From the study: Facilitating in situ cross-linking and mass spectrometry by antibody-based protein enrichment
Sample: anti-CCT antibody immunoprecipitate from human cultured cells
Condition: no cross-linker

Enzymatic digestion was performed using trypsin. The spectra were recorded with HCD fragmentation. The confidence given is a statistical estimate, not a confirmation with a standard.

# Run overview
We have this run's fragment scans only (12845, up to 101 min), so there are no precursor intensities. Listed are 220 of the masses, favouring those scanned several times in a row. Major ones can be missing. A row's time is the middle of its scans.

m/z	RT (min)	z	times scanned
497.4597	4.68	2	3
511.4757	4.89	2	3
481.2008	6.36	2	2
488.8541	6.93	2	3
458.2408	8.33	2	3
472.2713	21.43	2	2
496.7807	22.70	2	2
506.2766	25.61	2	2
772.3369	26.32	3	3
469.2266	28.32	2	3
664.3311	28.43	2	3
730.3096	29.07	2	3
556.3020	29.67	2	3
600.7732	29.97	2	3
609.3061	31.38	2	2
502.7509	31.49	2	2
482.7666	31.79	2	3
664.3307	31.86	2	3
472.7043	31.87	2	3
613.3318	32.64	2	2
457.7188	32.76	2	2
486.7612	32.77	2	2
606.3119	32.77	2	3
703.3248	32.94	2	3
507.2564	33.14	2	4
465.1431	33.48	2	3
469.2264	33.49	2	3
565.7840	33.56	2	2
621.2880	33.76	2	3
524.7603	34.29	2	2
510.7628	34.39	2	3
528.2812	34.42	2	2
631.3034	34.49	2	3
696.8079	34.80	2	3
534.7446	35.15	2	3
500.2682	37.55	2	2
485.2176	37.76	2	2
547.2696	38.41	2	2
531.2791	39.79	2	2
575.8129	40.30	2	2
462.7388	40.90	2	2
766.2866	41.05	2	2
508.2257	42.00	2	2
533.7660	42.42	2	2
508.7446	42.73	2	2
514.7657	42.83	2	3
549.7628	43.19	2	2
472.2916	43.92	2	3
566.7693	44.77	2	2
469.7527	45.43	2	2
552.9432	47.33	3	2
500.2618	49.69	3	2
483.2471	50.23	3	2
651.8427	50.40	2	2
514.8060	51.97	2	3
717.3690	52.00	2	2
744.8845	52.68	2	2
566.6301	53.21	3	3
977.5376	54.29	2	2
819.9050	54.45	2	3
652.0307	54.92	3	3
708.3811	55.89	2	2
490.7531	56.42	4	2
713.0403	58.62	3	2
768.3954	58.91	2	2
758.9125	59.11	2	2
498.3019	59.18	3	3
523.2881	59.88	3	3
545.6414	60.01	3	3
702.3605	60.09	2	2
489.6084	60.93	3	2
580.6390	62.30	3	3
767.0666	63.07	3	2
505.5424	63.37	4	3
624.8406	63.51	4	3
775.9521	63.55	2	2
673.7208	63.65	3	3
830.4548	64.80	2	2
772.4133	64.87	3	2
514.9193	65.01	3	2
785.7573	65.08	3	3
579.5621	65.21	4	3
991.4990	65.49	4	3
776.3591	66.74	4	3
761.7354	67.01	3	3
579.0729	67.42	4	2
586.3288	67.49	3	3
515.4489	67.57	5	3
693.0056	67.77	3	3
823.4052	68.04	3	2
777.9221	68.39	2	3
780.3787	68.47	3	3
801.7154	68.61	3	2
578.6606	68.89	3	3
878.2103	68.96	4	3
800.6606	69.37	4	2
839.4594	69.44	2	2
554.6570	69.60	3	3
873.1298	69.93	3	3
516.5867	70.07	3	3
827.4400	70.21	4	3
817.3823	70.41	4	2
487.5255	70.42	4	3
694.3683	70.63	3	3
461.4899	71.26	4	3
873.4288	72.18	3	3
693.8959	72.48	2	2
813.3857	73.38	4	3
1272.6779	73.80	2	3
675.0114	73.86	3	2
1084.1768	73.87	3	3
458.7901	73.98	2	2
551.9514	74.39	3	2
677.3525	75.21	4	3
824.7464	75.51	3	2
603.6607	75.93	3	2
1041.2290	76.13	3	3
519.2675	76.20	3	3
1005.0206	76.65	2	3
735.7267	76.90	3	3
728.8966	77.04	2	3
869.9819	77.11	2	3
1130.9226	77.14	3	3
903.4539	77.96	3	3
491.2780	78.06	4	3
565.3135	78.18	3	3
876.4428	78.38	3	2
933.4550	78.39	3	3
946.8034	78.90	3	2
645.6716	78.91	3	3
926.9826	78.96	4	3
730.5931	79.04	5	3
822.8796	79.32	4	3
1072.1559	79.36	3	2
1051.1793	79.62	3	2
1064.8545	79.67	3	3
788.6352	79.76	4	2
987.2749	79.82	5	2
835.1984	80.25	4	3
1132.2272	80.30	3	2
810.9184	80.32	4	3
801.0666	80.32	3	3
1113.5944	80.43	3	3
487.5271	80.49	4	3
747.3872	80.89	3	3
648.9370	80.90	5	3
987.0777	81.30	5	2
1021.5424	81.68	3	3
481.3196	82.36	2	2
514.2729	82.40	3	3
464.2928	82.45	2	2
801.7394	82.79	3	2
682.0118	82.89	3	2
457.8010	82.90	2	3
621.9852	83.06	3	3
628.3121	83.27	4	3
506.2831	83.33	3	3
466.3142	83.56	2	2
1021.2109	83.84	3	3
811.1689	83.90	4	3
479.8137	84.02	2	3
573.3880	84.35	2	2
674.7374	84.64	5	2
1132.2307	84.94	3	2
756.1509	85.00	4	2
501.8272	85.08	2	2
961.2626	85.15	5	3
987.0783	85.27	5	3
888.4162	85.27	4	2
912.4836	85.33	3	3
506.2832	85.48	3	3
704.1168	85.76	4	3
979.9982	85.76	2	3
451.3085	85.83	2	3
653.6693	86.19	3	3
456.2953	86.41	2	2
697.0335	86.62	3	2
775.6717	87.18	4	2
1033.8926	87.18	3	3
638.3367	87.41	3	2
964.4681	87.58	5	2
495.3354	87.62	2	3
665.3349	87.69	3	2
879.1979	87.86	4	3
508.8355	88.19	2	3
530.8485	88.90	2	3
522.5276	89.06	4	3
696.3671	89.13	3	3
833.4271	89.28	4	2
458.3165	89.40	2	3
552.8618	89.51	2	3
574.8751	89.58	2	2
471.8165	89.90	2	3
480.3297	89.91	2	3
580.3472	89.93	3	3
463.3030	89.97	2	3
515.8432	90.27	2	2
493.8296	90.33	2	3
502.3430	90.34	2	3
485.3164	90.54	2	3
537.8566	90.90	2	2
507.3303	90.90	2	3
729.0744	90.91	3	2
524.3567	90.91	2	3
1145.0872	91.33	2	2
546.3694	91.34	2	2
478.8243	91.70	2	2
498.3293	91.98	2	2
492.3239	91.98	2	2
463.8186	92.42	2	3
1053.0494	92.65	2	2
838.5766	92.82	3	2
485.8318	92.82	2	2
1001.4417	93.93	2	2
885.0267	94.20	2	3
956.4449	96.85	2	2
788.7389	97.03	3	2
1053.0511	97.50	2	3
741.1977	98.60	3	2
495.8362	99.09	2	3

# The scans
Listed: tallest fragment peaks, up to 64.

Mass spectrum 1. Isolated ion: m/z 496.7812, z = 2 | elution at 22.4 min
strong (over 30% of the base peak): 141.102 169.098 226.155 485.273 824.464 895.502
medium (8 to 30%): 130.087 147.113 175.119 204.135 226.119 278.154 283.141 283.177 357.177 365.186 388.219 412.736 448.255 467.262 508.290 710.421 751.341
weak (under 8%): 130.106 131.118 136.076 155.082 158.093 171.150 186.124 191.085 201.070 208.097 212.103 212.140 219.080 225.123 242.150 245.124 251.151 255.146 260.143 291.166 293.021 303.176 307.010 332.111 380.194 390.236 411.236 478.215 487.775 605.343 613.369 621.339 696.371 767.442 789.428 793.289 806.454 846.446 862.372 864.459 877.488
Peak labels: [(147.113, "y1 +K"), (204.135, "y2 +G"), (291.166, "y3 +S"), (388.219, "y4 +P"), (485.273, "y5 +P"), (613.369, "y6 +K"), (710.421, "y7 +P"), (767.442, "y8 +G"), (824.464, "y9 +G"), (412.736, "y9(2+)"), (895.502, "y10 +A"), (448.255, "y10(2+)"), (169.098, "b2 +PA"), (226.119, "b3 +G"), (283.141, "b4 +G"), (380.194, "b5 +P"), (508.290, "b6 +K"), (605.343, "b7 +P"), (303.176, "b7(2+)"), (789.428, "b9 +PS"), (846.446, "b10 +G"), (130.087, "y1-NH3"), (186.124, "y2-H2O"), (467.262, "y5-H2O"), (806.454, "y9-H2O"), (877.488, "y10-H2O"), (141.102, "a2"), (255.146, "a4"), (487.775, "parent-H2O(2+)"), (155.082, "internal GP"), (212.103, "internal GGP"), (226.155, "internal PK"), (283.177, "internal GPK")]
Assignment: PAGGPKPPSGK
Estimated confidence: 0.99
Protein: T-complex protein 1 subunit theta (CCT8, P50990)

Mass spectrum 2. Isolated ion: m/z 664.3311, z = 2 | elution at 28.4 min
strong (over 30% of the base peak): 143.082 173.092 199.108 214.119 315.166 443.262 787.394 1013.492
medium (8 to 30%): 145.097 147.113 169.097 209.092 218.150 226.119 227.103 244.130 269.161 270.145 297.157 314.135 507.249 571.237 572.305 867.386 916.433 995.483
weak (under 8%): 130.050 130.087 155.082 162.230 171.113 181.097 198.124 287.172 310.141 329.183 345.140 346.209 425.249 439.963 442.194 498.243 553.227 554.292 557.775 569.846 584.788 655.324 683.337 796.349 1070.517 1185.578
Peak labels: [(147.113, "y1 +K"), (218.150, "y2 +A"), (346.209, "y3 +Q"), (443.262, "y4 +P"), (572.305, "y5 +E"), (787.394, "y7 +SQ"), (916.433, "y8 +E"), (1013.492, "y9 +P"), (507.249, "y9(2+)"), (557.775, "y10(2+) +T"), (1185.578, "y11 +A"), (143.082, "b2 +AA"), (214.119, "b3 +A"), (315.166, "b4 +T"), (130.087, "y1-NH3"), (329.183, "y3-NH3"), (425.249, "y4-H2O"), (554.292, "y5-H2O"), (683.337, "y6-NH3"), (995.483, "y9-H2O"), (498.243, "y9-H2O(2+)"), (297.157, "b4-H2O"), (867.386, "b9-H2O"), (287.172, "a4"), (655.324, "parent-H2O(2+)"), (145.097, "internal AT-CO"), (155.082, "internal AT-H2O"), (171.113, "internal TP-CO"), (173.092, "internal AT"), (181.097, "internal TP-H2O"), (198.124, "internal PQ-CO"), (199.108, "internal TP"), (209.092, "internal PE-H2O"), (226.119, "internal PQ"), (227.103, "internal PE"), (244.130, "internal AAT"), (270.145, "internal ATP"), (314.135, "internal PES"), (345.140, "internal ESQ"), (442.194, "internal PESQ"), (571.237, "internal PESQE")]
Assignment: AAATPESQEPQAK
Estimated confidence: 0.99
Protein: MARCKS-related protein (MARCKSL1, P49006)

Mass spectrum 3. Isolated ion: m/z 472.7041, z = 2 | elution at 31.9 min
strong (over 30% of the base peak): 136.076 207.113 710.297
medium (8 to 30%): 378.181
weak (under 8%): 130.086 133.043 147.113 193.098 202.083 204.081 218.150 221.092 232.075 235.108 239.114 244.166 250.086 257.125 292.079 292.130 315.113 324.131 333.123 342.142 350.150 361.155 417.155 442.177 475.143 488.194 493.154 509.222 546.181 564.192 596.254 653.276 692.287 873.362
Peak labels: [(147.113, "y1 +K"), (218.150, "y2 +A"), (378.181, "y3 +C(cam)"), (509.222, "y4 +M"), (596.254, "y5 +S"), (653.276, "y6 +G"), (710.297, "y7 +G"), (873.362, "y8 +Y"), (235.108, "b2 +AY"), (292.130, "b3 +G"), (130.086, "y1-NH3"), (361.155, "y3-NH3"), (692.287, "y7-H2O"), (207.113, "a2"), (193.098, "internal YG-CO"), (202.083, "internal GGS"), (204.081, "internal C(cam)A-CO"), (221.092, "internal YG"), (232.075, "internal C(cam)A"), (292.079, "internal MC(cam)"), (333.123, "internal GGSM"), (133.043, "imm(C(cam))"), (136.076, "imm(Y)")]
Assignment: AYGGSMC(cam)AK
Estimated confidence: 0.99
Protein: Large ribosomal subunit protein eL34 (RPL34, P49207)

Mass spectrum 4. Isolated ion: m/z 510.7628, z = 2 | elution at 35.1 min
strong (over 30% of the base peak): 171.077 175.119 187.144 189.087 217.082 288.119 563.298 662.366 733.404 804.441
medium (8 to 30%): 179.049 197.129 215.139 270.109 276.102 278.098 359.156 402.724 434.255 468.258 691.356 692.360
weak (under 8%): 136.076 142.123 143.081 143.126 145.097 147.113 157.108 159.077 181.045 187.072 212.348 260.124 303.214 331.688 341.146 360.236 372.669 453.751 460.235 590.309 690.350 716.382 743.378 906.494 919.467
Peak labels: [(175.119, "y1 +R"), (303.214, "y2 +K"), (434.255, "y3 +M"), (563.298, "y4 +E"), (662.366, "y5 +V"), (331.688, "y5(2+)"), (733.404, "y6 +A"), (804.441, "y7 +A"), (402.724, "y7(2+)"), (919.467, "y8 +D"), (460.235, "y8(2+)"), (217.082, "b2 +TD"), (288.119, "b3 +A"), (359.156, "b4 +A"), (157.108, "y1-H2O"), (716.382, "y6-NH3"), (270.109, "b3-H2O"), (341.146, "b4-H2O"), (189.087, "a2"), (260.124, "a3"), (143.081, "internal AA"), (159.077, "internal DA-CO"), (187.072, "internal DA")]
Assignment: TDAAVEMKR
Estimated confidence: 0.99
Protein: Drebrin (DBN1, Q16643)

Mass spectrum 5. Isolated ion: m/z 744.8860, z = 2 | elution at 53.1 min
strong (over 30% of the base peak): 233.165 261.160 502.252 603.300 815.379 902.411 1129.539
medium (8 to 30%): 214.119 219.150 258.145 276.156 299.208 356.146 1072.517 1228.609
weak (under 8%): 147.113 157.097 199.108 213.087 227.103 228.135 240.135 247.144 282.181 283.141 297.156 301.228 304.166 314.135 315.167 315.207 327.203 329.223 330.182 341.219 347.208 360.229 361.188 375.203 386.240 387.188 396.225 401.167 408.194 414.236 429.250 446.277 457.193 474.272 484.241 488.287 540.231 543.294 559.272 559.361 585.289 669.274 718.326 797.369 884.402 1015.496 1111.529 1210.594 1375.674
Peak labels: [(147.113, "y1 +K"), (276.156, "y2 +E"), (502.252, "y4 +PE"), (603.300, "y5 +T"), (718.326, "y6 +D"), (815.379, "y7 +P"), (408.194, "y7(2+)"), (902.411, "y8 +S"), (1015.496, "y9 +L"), (1072.517, "y10 +G"), (1129.539, "y11 +G"), (1228.609, "y12 +V"), (1375.674, "y13 +F"), (261.160, "b2 +IF"), (360.229, "b3 +V"), (474.272, "b5 +GG"), (258.145, "y2-H2O"), (387.188, "y3-H2O"), (484.241, "y4-H2O"), (585.289, "y5-H2O"), (797.369, "y7-H2O"), (884.402, "y8-H2O"), (1111.529, "y11-H2O"), (1210.594, "y12-H2O"), (233.165, "a2"), (446.277, "a5"), (157.097, "internal VG"), (199.108, "internal TP"), (213.087, "internal PD"), (214.119, "internal VGG"), (219.150, "internal FV-CO"), (227.103, "internal PE"), (228.135, "internal GGL"), (247.144, "internal FV"), (304.166, "internal FVG"), (314.135, "internal PDT"), (315.167, "internal GGLS"), (327.203, "internal VGGL"), (356.146, "internal PEE"), (361.188, "internal FVGG"), (401.167, "internal SPDT"), (457.193, "internal TPEE"), (540.231, "internal PDTPE"), (669.274, "internal PDTPEE")]
Assignment: IFVGGLSPDTPEEK
Estimated confidence: 0.99
Protein: Heterogeneous nuclear ribonucleoprotein D0 (HNRNPD, Q14103)

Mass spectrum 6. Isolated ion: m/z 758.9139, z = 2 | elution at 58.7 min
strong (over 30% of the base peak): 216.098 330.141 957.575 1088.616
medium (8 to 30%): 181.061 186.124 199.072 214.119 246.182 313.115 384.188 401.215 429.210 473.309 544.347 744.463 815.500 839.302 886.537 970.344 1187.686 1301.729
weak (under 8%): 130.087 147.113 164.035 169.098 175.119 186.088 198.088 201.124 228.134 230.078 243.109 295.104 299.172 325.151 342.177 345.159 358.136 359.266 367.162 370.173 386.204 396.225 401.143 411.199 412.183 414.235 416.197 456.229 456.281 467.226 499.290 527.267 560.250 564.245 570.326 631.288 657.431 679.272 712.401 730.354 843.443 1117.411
Peak labels: [(147.113, "y1 +K"), (246.182, "y2 +V"), (359.266, "y3 +I"), (473.309, "y4 +N"), (544.347, "y5 +A"), (657.431, "y6 +I"), (744.463, "y7 +S"), (815.500, "y8 +A"), (886.537, "y9 +A"), (957.575, "y10 +A"), (1088.616, "y11 +M"), (1187.686, "y12 +V"), (1301.729, "y13 +N"), (216.098, "b2 +SQ"), (330.141, "b3 +N"), (429.210, "b4 +V"), (560.250, "b5 +M"), (631.288, "b6 +A"), (130.087, "y1-NH3"), (456.281, "y4-NH3"), (198.088, "b2-H2O"), (199.072, "b2-NH3"), (313.115, "b3-NH3"), (411.199, "b4-H2O"), (412.183, "b4-NH3"), (401.215, "a4"), (186.088, "internal AN"), (186.124, "internal NV-CO"), (201.124, "internal SI"), (214.119, "internal NV"), (228.134, "internal NI"), (243.109, "internal QN"), (299.172, "internal IAN"), (342.177, "internal QNV"), (345.159, "internal NVM"), (386.204, "internal SIAN"), (416.197, "internal NVMA")]
Assignment: SQNVMAAASIANIVK
Estimated confidence: 0.99
Protein: T-complex protein 1 subunit alpha (TCP1, P17987)

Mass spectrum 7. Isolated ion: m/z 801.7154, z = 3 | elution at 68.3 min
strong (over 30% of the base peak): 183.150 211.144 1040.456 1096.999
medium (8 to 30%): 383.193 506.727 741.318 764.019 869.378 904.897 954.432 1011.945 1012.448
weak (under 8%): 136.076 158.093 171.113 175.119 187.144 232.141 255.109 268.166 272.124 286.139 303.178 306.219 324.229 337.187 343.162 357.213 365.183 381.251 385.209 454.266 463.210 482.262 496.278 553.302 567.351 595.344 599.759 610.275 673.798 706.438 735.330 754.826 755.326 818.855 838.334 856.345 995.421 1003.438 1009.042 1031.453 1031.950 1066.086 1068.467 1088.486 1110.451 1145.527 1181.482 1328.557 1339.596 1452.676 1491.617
Peak labels: [(175.119, "y1 +R"), (232.141, "y2 +G"), (303.178, "y3 +A"), (463.210, "y4 +C(cam)"), (610.275, "y5 +F"), (741.318, "y6 +M"), (856.345, "y7 +D"), (1012.448, "y8 +R"), (506.727, "y8(2+)"), (599.759, "y10(2+) +AD"), (754.826, "y12(2+) +YF"), (818.855, "y13(2+) +Q"), (869.378, "y14(2+) +T"), (904.897, "y15(2+) +A"), (954.432, "y16(2+) +V"), (1011.945, "y17(2+) +D"), (1040.456, "y18(2+) +G"), (1096.999, "y19(2+) +I"), (1145.527, "y20(2+) +P"), (764.019, "y20(3+)"), (211.144, "b2 +LP"), (324.229, "b3 +I"), (381.251, "b4 +G"), (496.278, "b5 +D"), (595.344, "b6 +V"), (158.093, "y1-NH3"), (838.334, "y7-H2O"), (995.421, "y8-NH3"), (1110.451, "y9-NH3"), (1181.482, "y10-NH3"), (1328.557, "y11-NH3"), (1491.617, "y12-NH3"), (1003.438, "y17-NH3(2+)"), (1031.453, "y18-H2O(2+)"), (1031.950, "y18-NH3(2+)"), (1088.486, "y19-NH3(2+)"), (306.219, "b3-H2O"), (183.150, "a2"), (567.351, "a6"), (171.113, "internal IG"), (268.166, "internal PIG"), (272.124, "internal GDV"), (286.139, "internal IGD"), (343.162, "internal GDVA"), (383.193, "internal PIGD"), (385.209, "internal IGDV"), (482.262, "internal PIGDV"), (553.302, "internal PIGDVA"), (136.076, "imm(Y)"), (755.326, "y12(2+) M+1")]
Assignment: LPIGDVATQYFADRDMFC(cam)AGR
Estimated confidence: 0.99
Protein: T-complex protein 1 subunit eta (CCT7, Q99832)

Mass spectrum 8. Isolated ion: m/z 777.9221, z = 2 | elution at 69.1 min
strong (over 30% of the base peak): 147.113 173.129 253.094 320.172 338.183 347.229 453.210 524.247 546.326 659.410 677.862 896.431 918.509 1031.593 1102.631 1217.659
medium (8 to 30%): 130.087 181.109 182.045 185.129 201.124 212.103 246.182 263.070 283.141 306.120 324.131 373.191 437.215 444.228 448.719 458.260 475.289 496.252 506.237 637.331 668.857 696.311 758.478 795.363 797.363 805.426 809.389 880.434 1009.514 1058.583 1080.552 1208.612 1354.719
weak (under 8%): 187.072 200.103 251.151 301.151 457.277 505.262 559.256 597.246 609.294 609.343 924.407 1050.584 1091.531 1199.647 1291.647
Peak labels: [(147.113, "y1 +K"), (246.182, "y2 +V"), (347.229, "y3 +T"), (475.289, "y4 +Q"), (546.326, "y5 +A"), (659.410, "y6 +L"), (758.478, "y7 +V"), (918.509, "y8 +C(cam)"), (1031.593, "y9 +L"), (1102.631, "y10 +A"), (1217.659, "y11 +D"), (1354.719, "y12 +H"), (677.862, "y12(2+)"), (201.124, "b2 +SL"), (338.183, "b3 +H"), (453.210, "b4 +D"), (524.247, "b5 +A"), (637.331, "b6 +L"), (797.363, "b7 +C(cam)"), (896.431, "b8 +V"), (448.719, "b8(2+)"), (1009.514, "b9 +L"), (505.262, "b9(2+)"), (1080.552, "b10 +A"), (1208.612, "b11 +Q"), (130.087, "y1-NH3"), (457.277, "y4-H2O"), (458.260, "y4-NH3"), (1199.647, "y11-H2O"), (668.857, "y12-H2O(2+)"), (320.172, "b3-H2O"), (506.237, "b5-H2O"), (496.252, "b9-H2O(2+)"), (1291.647, "b12-H2O"), (173.129, "a2"), (185.129, "internal AL"), (187.072, "internal DA"), (200.103, "internal AQ"), (251.151, "internal LH"), (253.094, "internal HD"), (283.141, "internal AQT-H2O"), (301.151, "internal AQT"), (324.131, "internal HDA"), (373.191, "internal LC(cam)V"), (437.215, "internal LHDA"), (444.228, "internal ALC(cam)V")]
Assignment: SLHDALC(cam)VLAQTVK
Estimated confidence: 0.99
Protein: T-complex protein 1 subunit beta (CCT2, P78371)

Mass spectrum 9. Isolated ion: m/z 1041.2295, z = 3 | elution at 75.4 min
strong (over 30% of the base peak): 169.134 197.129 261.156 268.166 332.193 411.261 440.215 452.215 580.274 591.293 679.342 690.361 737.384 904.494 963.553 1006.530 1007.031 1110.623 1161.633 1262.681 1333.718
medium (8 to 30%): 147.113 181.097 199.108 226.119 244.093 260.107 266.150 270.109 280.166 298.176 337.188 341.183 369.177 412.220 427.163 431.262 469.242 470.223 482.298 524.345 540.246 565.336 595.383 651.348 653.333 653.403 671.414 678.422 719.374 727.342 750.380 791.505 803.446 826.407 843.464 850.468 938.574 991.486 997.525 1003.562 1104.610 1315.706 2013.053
Peak labels: [(147.113, "y1 +K"), (261.156, "y2 +N"), (332.193, "y3 +A"), (431.262, "y4 +V"), (591.293, "y5 +C(cam)"), (690.361, "y6 +V"), (803.446, "y7 +I"), (904.494, "y8 +T"), (1003.562, "y9 +V"), (1104.610, "y10 +T"), (1161.633, "y11 +G"), (1262.681, "y12 +T"), (1333.718, "y13 +A"), (1006.530, "y20(2+)"), (270.109, "b2 +(cam)-DP"), (369.177, "b3 +V"), (440.215, "b4 +A"), (737.384, "b7 +PTV"), (850.468, "b8 +L"), (963.553, "b9 +I"), (1110.623, "b10 +F"), (1315.706, "y13-H2O"), (997.525, "y20-H2O(2+)"), (719.374, "b7-H2O"), (341.183, "a3"), (412.220, "a4"), (169.134, "internal PV-CO"), (181.097, "internal PT-H2O"), (197.129, "internal PV"), (199.108, "internal PT"), (244.093, "internal DQ"), (260.107, "internal VC(cam)"), (266.150, "internal PPA"), (268.166, "internal PVA"), (280.166, "internal PTV-H2O"), (298.176, "internal PTV"), (337.188, "internal PPAA"), (411.261, "internal PTVL"), (452.215, "internal PPAAD"), (524.345, "internal PTVLI"), (565.336, "internal PVAPTV"), (580.274, "internal PPAADQ"), (671.414, "internal PTVLIF"), (1007.031, "y20(2+) M+1")]
Assignment: (cam)-DPVAPTVLIFPPAADQVATGTVTIVC(cam)VANK
Estimated confidence: 0.40
Lower-ranked matches: D(cam)PVAPTVLIFPPAADQVATGTVTIVC(cam)VANK (0.10)

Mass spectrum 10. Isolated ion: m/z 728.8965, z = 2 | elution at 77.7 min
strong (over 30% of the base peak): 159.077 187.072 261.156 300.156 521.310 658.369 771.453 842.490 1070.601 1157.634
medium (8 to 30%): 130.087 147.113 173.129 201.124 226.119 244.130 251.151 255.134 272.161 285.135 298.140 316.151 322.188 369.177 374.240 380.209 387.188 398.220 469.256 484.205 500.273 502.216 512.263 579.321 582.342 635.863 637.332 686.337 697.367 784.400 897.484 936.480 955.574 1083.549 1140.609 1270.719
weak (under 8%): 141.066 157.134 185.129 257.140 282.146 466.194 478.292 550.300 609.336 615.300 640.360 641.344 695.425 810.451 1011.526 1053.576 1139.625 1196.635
Peak labels: [(147.113, "y1 +K"), (261.156, "y2 +N"), (374.240, "y3 +L"), (521.310, "y4 +F"), (658.369, "y5 +H"), (771.453, "y6 +L"), (842.490, "y7 +A"), (955.574, "y8 +L"), (478.292, "y8(2+)"), (1070.601, "y9 +D"), (1157.634, "y10 +S"), (579.321, "y10(2+)"), (1270.719, "y11 +L"), (635.863, "y11(2+)"), (187.072, "b2 +DA"), (300.156, "b3 +L"), (387.188, "b4 +S"), (502.216, "b5 +D"), (615.300, "b6 +L"), (686.337, "b7 +A"), (936.480, "b9 +LH"), (1083.549, "b10 +F"), (1196.635, "b11 +L"), (130.087, "y1-NH3"), (244.130, "y2-NH3"), (641.344, "y5-NH3"), (1053.576, "y9-NH3"), (1139.625, "y10-H2O"), (1140.609, "y10-NH3"), (282.146, "b3-H2O"), (369.177, "b4-H2O"), (484.205, "b5-H2O"), (159.077, "a2"), (272.161, "a3"), (157.134, "internal AL-CO"), (173.129, "internal LS-CO"), (185.129, "internal AL"), (201.124, "internal LS"), (251.151, "internal LH"), (257.140, "internal HF-CO"), (285.135, "internal HF"), (298.140, "internal LSD-H2O"), (316.151, "internal LSD"), (322.188, "internal ALH"), (398.220, "internal LHF"), (469.256, "internal ALHF"), (512.263, "internal HFLN")]
Assignment: DALSDLALHFLNK
Estimated confidence: 0.99
Protein: T-complex protein 1 subunit delta (CCT4, P50991)

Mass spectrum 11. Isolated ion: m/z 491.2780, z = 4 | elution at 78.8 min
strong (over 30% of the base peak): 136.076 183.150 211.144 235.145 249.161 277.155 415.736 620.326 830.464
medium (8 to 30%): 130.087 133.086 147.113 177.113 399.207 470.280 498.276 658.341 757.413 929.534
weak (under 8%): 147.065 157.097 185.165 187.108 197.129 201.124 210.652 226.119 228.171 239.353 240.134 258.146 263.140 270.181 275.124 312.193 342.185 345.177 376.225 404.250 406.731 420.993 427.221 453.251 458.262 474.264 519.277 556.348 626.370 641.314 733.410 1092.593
Peak labels: [(147.113, "y1 +K"), (404.250, "y3 +KE"), (519.277, "y4 +D"), (620.326, "y5 +T"), (733.410, "y6 +L"), (830.464, "y7 +P"), (415.736, "y7(2+)"), (929.534, "y8 +V"), (1092.593, "y9 +Y"), (498.276, "y13(3+)"), (470.280, "b4"), (658.341, "b6 +MG"), (757.413, "b7 +V"), (130.087, "y1-NH3"), (258.146, "y2-H2O"), (406.731, "y7-H2O(2+)"), (453.251, "b4-NH3"), (641.314, "b6-NH3"), (157.097, "internal GV"), (183.150, "internal PL-CO"), (197.129, "internal VP"), (211.144, "internal PL"), (235.145, "internal YV-CO"), (249.161, "internal IY-CO"), (263.140, "internal YV"), (270.181, "internal GVI"), (277.155, "internal IY"), (312.193, "internal PLT"), (342.185, "internal PLM"), (345.177, "internal TDK"), (376.225, "internal VIY"), (399.207, "internal PLMG"), (427.221, "internal PLTD"), (458.262, "internal LTDK"), (136.076, "imm(Y)")]
Assignment: MKPLMGVIYVPLTDKEK
Estimated confidence: 0.99
Protein: Protein-L-isoaspartate(D-aspartate) O-methyltransferase (PCMT1, P22061)

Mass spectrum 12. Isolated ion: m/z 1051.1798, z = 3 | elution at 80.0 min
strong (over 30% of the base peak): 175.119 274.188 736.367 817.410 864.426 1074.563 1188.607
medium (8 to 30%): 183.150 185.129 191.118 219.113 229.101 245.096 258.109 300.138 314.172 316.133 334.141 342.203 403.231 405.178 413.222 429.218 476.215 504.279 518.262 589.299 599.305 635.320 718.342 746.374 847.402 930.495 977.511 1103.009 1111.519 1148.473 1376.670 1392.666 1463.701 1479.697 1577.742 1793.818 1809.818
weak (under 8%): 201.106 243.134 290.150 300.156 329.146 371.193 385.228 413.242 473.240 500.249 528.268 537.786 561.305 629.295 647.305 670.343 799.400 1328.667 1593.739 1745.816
Peak labels: [(175.119, "y1 +R"), (274.188, "y2 +V"), (403.231, "y3 +E"), (504.279, "y4 +T"), (635.320, "y5 +M"), (736.367, "y6 +T"), (864.426, "y7 +Q"), (977.511, "y8 +I"), (1074.563, "y9 +P"), (537.786, "y9(2+)"), (1188.607, "y10 +N"), (1376.670, "y12 +GM"), (1463.701, "y13 +S"), (1577.742, "y14 +N"), (1793.818, "y16 +SE"), (1111.519, "y20(2+)"), (219.113, "b2 +AF"), (290.150, "b3 +A"), (405.178, "b4 +D"), (476.215, "b5 +A"), (589.299, "b6 +L"), (718.342, "b7 +E"), (817.410, "b8 +V"), (930.495, "b9 +I"), (847.402, "y7-NH3"), (1103.009, "y20-NH3(2+)"), (799.400, "b8-H2O"), (191.118, "a2"), (561.305, "a6"), (185.129, "internal AL"), (243.134, "internal LE"), (245.096, "internal PM(ox)"), (258.109, "internal ADA"), (300.156, "internal DAL"), (314.172, "internal ALE"), (316.133, "internal PM(ox)A"), (334.141, "internal FAD"), (342.203, "internal LEV"), (371.193, "internal ADAL"), (413.242, "internal ALEV"), (429.218, "internal IPM(ox)A")]
Assignment: AFADALEVIPM(ox)ALSENSGMNPIQTMTEVR
Estimated confidence: 0.55
Lower-ranked matches: AFADALEVIPMALSENSGM(ox)NPIQTMTEVR (0.45)
Protein: T-complex protein 1 subunit epsilon (CCT5, P48643)

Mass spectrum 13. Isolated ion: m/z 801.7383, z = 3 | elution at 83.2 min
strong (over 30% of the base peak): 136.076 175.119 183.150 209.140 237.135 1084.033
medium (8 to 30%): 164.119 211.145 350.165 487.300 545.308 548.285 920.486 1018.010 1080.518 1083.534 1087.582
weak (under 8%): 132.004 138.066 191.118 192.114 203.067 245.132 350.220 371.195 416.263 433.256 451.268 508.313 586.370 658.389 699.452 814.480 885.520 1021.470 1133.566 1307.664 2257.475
Peak labels: [(175.119, "y1 +R"), (416.263, "y3 +LQ"), (545.308, "y4 +E"), (658.389, "y5 +L"), (920.486, "y7 +DF"), (1080.518, "y8 +C(cam)"), (237.135, "b2 +VH"), (350.220, "b3 +L"), (451.268, "b4 +T"), (433.256, "b4-H2O"), (209.140, "a2"), (183.150, "internal PI-CO"), (203.067, "internal DS"), (211.145, "internal PI"), (371.195, "internal ELQ"), (136.076, "imm(Y)")]
Assignment: VHLTPYTVDSPIC(cam)DFLELQR
Estimated confidence: 0.90
Protein: Cell cycle and apoptosis regulator protein 2 (CCAR2, Q8N163)

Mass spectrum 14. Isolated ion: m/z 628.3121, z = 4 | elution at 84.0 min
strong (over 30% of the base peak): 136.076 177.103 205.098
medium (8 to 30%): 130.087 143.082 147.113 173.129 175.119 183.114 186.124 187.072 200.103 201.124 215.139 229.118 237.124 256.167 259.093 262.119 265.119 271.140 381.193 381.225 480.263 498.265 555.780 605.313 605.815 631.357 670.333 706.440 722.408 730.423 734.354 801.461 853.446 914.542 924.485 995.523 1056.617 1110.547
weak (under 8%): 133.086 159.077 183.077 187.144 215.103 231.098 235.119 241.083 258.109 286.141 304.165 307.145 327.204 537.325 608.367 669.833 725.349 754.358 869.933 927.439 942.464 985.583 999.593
Peak labels: [(147.113, "y1 +K"), (381.225, "y3 +PH"), (537.325, "y4 +R"), (608.367, "y5 +A"), (722.408, "y6 +N"), (853.446, "y7 +M"), (924.485, "y8 +A"), (995.523, "y9 +A"), (498.265, "y9(2+)"), (1110.547, "y10 +D"), (555.780, "y10(2+)"), (605.313, "y11(2+) +V"), (669.833, "y12(2+) +E"), (734.354, "y13(2+) +E"), (869.933, "y16(2+) +ATV"), (205.098, "b2 +GF"), (262.119, "b3 +G"), (130.087, "y1-NH3"), (725.349, "y13-H2O(2+)"), (942.464, "y17-H2O(2+)"), (754.358, "b7-H2O"), (177.103, "a2"), (143.082, "internal AA"), (159.077, "internal DA-CO"), (173.129, "internal VT-CO"), (183.114, "internal VT-H2O"), (187.072, "internal DA"), (201.124, "internal VT"), (215.103, "internal VD"), (229.118, "internal VE"), (231.098, "internal EE-CO"), (235.119, "internal PH"), (237.124, "internal TY-CO"), (241.083, "internal EE-H2O"), (258.109, "internal DAA"), (259.093, "internal EE"), (265.119, "internal TY"), (286.141, "internal VDA"), (304.165, "internal GFV"), (136.076, "imm(Y)"), (605.815, "y11(2+) M+1")]
Assignment: GFGFVTYATVEEVDAAMNARPHK
Estimated confidence: 0.99
Protein: Heterogeneous nuclear ribonucleoprotein A1 (HNRNPA1, P09651) (or a close relative)

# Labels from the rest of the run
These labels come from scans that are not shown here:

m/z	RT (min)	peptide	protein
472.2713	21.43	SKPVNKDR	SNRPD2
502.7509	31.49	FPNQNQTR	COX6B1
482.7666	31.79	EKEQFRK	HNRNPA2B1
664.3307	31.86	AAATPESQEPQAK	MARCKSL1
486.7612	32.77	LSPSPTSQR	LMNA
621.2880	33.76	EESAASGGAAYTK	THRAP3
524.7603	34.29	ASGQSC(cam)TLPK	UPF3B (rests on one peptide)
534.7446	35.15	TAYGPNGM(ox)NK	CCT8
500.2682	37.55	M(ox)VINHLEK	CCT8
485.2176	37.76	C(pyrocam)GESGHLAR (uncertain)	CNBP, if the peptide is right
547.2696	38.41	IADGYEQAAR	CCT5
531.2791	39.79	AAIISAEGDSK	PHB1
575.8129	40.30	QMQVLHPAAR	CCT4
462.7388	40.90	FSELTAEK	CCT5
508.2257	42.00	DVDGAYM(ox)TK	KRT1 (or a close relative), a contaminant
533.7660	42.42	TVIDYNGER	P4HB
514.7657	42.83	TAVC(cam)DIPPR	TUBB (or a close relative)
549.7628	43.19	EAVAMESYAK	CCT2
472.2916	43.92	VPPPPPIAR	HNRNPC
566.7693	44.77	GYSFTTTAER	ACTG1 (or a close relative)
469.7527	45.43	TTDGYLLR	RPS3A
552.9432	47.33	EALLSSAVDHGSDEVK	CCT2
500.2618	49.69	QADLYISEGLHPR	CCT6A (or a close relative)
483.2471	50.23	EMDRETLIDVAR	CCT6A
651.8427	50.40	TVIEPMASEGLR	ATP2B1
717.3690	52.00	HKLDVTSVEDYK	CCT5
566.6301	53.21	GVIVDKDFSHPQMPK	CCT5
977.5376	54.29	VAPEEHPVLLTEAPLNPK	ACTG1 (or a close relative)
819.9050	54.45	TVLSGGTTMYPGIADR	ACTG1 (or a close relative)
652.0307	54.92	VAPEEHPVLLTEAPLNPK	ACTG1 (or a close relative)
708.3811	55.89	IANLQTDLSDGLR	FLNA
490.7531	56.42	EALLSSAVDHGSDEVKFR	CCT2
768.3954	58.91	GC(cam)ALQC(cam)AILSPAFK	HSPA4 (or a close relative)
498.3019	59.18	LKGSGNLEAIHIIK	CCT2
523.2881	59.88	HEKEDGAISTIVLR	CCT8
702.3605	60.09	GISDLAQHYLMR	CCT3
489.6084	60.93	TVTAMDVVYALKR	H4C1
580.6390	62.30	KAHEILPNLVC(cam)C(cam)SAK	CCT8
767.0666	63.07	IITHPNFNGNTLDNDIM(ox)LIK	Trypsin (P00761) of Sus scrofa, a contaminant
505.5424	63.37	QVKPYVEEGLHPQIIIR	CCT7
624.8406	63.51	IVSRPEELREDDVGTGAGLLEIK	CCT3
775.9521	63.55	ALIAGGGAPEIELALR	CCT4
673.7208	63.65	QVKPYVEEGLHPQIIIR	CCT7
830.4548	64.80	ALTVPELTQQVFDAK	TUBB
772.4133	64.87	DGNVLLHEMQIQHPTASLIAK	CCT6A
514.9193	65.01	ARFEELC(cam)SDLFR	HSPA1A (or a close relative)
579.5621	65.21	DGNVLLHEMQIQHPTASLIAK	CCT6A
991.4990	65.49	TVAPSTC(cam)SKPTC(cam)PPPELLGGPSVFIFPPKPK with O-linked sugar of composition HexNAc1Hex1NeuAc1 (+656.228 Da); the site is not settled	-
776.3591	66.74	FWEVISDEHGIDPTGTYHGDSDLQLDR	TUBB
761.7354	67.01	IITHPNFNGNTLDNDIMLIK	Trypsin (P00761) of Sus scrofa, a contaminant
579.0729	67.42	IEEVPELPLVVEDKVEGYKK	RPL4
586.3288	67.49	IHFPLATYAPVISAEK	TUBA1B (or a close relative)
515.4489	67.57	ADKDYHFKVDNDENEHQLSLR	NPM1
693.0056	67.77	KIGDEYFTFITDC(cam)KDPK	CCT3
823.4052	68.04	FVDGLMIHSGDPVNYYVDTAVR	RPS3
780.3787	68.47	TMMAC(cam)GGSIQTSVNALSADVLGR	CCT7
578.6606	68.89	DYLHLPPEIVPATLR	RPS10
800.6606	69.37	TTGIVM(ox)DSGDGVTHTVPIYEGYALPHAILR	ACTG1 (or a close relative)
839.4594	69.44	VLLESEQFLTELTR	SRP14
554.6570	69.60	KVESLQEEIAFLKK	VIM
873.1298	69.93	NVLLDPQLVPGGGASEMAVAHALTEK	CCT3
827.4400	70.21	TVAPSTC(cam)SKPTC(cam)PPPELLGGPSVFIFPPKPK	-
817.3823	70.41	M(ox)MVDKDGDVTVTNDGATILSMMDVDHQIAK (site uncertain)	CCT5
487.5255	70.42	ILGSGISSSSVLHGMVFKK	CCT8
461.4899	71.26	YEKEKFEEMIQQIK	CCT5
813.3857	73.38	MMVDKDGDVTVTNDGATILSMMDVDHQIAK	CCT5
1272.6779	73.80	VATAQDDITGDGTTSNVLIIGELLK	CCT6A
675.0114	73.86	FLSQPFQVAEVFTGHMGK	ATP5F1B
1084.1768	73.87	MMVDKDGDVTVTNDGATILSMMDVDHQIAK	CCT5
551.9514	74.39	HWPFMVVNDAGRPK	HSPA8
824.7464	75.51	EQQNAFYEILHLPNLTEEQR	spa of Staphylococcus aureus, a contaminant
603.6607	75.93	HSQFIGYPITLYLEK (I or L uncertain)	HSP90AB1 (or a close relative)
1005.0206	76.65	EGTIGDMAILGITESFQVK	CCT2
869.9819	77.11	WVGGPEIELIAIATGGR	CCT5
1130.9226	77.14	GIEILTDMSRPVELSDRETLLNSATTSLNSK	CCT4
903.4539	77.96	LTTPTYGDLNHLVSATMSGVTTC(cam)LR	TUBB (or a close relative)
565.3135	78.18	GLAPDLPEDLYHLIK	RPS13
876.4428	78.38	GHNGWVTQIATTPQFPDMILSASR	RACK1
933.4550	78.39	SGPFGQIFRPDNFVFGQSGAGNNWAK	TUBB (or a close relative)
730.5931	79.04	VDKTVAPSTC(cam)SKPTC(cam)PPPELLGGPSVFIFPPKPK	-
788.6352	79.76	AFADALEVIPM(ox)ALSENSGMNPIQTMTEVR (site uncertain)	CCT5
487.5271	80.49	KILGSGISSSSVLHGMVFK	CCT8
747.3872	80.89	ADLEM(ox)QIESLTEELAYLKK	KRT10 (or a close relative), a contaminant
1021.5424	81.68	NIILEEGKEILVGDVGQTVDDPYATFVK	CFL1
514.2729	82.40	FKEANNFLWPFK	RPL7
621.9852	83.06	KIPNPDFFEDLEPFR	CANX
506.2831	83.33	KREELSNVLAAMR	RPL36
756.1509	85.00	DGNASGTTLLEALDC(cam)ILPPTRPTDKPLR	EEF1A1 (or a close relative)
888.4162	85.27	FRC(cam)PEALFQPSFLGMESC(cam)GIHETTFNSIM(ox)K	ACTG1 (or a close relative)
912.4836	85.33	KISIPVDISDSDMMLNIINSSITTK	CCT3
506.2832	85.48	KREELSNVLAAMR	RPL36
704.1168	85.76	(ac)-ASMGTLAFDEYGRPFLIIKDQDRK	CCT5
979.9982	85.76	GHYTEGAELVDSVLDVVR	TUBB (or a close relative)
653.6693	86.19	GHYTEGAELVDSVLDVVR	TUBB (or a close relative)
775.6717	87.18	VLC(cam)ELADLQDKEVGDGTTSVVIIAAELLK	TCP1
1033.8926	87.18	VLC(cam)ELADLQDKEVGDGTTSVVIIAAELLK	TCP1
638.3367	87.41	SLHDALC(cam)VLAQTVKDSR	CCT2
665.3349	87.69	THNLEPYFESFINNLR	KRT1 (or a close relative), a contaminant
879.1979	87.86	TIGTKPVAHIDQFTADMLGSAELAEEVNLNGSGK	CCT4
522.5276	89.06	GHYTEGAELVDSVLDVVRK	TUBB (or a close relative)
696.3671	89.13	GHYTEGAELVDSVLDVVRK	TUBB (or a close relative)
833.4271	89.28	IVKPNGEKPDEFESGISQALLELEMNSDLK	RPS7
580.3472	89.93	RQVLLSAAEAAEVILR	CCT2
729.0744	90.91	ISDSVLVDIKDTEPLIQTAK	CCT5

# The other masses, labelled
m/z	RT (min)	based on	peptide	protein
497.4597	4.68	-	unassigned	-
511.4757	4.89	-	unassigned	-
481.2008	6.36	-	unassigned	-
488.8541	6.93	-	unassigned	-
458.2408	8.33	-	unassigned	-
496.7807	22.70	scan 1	PAGGPKPPSGK	CCT8
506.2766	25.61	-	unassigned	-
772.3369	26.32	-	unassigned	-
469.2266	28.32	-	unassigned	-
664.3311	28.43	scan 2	AAATPESQEPQAK	MARCKSL1
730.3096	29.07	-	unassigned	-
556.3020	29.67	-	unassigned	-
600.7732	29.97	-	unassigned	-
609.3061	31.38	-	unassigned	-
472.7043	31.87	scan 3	AYGGSMC(cam)AK	RPL34
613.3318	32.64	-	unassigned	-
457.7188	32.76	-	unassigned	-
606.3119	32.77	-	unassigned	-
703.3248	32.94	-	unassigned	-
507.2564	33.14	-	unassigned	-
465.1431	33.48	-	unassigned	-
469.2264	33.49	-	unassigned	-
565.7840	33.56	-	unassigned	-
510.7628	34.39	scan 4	TDAAVEMKR	DBN1
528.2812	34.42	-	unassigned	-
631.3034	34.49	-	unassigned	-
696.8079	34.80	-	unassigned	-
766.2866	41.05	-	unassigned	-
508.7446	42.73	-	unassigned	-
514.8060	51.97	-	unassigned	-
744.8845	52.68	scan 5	IFVGGLSPDTPEEK	HNRNPD
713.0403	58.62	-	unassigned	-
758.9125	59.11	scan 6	SQNVMAAASIANIVK	TCP1
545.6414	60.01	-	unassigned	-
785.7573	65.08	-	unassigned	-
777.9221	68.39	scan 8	SLHDALC(cam)VLAQTVK	CCT2
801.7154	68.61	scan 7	LPIGDVATQYFADRDMFC(cam)AGR	CCT7
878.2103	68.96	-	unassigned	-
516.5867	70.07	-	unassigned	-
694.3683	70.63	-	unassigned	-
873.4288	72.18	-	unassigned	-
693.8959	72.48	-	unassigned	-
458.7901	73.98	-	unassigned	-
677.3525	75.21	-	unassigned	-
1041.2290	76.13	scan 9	(cam)-DPVAPTVLIFPPAADQVATGTVTIVC(cam)VANK (only a guess)	-
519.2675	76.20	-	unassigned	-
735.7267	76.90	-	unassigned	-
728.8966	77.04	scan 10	DALSDLALHFLNK	CCT4
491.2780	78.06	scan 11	MKPLMGVIYVPLTDKEK	PCMT1
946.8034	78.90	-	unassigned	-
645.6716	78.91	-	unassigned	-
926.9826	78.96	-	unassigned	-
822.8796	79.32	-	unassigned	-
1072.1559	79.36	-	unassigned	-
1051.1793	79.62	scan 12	AFADALEVIPM(ox)ALSENSGMNPIQTMTEVR (site uncertain)	CCT5
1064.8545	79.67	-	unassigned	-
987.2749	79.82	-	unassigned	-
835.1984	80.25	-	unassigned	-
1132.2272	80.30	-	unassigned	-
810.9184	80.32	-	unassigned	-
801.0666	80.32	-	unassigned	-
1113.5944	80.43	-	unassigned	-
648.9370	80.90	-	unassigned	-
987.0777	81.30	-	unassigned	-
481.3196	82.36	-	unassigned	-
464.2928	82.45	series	probably an ethoxylated polymer, one of a series 44.026 Da apart in neutral mass	-
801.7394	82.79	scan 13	VHLTPYTVDSPIC(cam)DFLELQR	CCAR2
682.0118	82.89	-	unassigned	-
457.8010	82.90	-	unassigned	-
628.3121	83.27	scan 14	GFGFVTYATVEEVDAAMNARPHK	HNRNPA1 (or a close relative)
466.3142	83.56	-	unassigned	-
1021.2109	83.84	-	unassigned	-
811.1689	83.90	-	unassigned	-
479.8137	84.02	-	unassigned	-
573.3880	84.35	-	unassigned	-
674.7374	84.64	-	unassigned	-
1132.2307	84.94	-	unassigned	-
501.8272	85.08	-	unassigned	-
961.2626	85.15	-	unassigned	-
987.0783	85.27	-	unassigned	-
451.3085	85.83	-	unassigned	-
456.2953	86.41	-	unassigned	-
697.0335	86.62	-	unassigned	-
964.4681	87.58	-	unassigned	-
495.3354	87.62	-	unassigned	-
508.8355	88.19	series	probably an ethoxylated polymer, one of a series 44.026 Da apart in neutral mass	-
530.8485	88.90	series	probably an ethoxylated polymer, one of a series 44.026 Da apart in neutral mass	-
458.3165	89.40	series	probably an ethoxylated polymer, one of a series 44.026 Da apart in neutral mass	-
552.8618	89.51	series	probably an ethoxylated polymer, one of a series 44.026 Da apart in neutral mass	-
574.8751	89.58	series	probably an ethoxylated polymer, one of a series 44.026 Da apart in neutral mass	-
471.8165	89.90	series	probably an ethoxylated polymer, one of a series 44.026 Da apart in neutral mass	-
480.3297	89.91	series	probably an ethoxylated polymer, one of a series 44.026 Da apart in neutral mass	-
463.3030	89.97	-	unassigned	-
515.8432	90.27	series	probably an ethoxylated polymer, one of a series 44.026 Da apart in neutral mass	-
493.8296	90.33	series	probably an ethoxylated polymer, one of a series 44.026 Da apart in neutral mass	-
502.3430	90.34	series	probably an ethoxylated polymer, one of a series 44.026 Da apart in neutral mass	-
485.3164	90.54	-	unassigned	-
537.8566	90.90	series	probably an ethoxylated polymer, one of a series 44.026 Da apart in neutral mass	-
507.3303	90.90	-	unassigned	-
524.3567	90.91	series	probably an ethoxylated polymer, one of a series 44.026 Da apart in neutral mass	-
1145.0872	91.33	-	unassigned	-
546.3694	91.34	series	probably an ethoxylated polymer, one of a series 44.026 Da apart in neutral mass	-
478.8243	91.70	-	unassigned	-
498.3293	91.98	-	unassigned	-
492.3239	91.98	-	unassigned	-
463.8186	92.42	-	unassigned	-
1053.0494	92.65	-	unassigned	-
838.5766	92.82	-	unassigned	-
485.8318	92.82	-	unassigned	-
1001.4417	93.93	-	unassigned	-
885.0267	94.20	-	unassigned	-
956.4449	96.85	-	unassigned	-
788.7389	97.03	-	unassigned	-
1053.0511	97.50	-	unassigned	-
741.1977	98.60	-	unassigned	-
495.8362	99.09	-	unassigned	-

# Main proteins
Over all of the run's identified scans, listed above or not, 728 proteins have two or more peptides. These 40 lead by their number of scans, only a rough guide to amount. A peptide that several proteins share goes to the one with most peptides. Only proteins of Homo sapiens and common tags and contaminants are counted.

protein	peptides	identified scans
T-complex protein 1 subunit beta (CCT2, P78371)	44	403
Actin, cytoplasmic 2 (ACTG1, P63261)	37	352
T-complex protein 1 subunit eta (CCT7, Q99832)	38	183
T-complex protein 1 subunit epsilon (CCT5, P48643)	47	178
T-complex protein 1 subunit delta (CCT4, P50991)	34	151
T-complex protein 1 subunit gamma (CCT3, P49368)	45	140
T-complex protein 1 subunit alpha (TCP1, P17987)	39	136
T-complex protein 1 subunit theta (CCT8, P50990)	48	126
Tubulin beta chain (TUBB, P07437)	30	103
T-complex protein 1 subunit zeta (CCT6A, P40227)	22	97
Keratin, type II cytoskeletal 1 (KRT1, P04264), a common contaminant	34	67
Vimentin (VIM, P08670)	40	59
Nucleophosmin (NPM1, P06748)	14	50
Keratin, type I cytoskeletal 10 (KRT10, P13645), a common contaminant	28	49
Tubulin alpha-1B chain (TUBA1B, P68363) (or a close relative)	22	46
Heat shock cognate 71 kDa protein (HSPA8, P11142)	31	45
Filamin-A (FLNA, P21333)	41	41
Angiomotin (AMOT, Q4VCS5)	28	36
Keratin, type II cytoskeletal 2 epidermal (KRT2, P35908), a common contaminant	29	35
Myosin-9 (MYH9, P35579)	31	34
Keratin, type I cytoskeletal 9 (KRT9, P35527), a common contaminant	22	34
ATP synthase F(1) complex subunit beta, mitochondrial (ATP5F1B, P06576)	18	33
RNA-binding motif protein, X chromosome (RBMX, P38159)	18	33
Heterogeneous nuclear ribonucleoproteins A2/B1 (HNRNPA2B1, P22626)	17	30
Nucleolin (NCL, P19338)	20	29
Alpha-actinin-4 (ACTN4, O43707)	27	28
Trypsin (P00761, Sus scrofa), a common contaminant	10	28
Heat shock 70 kDa protein 1A (HSPA1A, P0DMV8)	24	27
Heat shock protein HSP 90-alpha (HSP90AA1, P07900)	22	27
Immunoglobulin G-binding protein A (spa, P38507, Staphylococcus aureus), a common contaminant	16	27
Filamin-B (FLNB, O75369)	25	26
Spectrin alpha chain, non-erythrocytic 1 (SPTAN1, Q13813)	25	26
Myosin-10 (MYH10, P35580)	24	25
Drebrin (DBN1, Q16643)	18	25
Heterogeneous nuclear ribonucleoprotein A1 (HNRNPA1, P09651)	14	25
Clathrin heavy chain 1 (CLTC, Q00610)	24	24
LIM domain and actin-binding protein 1 (LIMA1, Q9UHB6)	21	23
Interleukin enhancer-binding factor 3 (ILF3, Q12906)	19	22
Matrin-3 (MATR3, P43243)	17	22
Heterogeneous nuclear ribonucleoproteins C1/C2 (HNRNPC, P07910)	16	22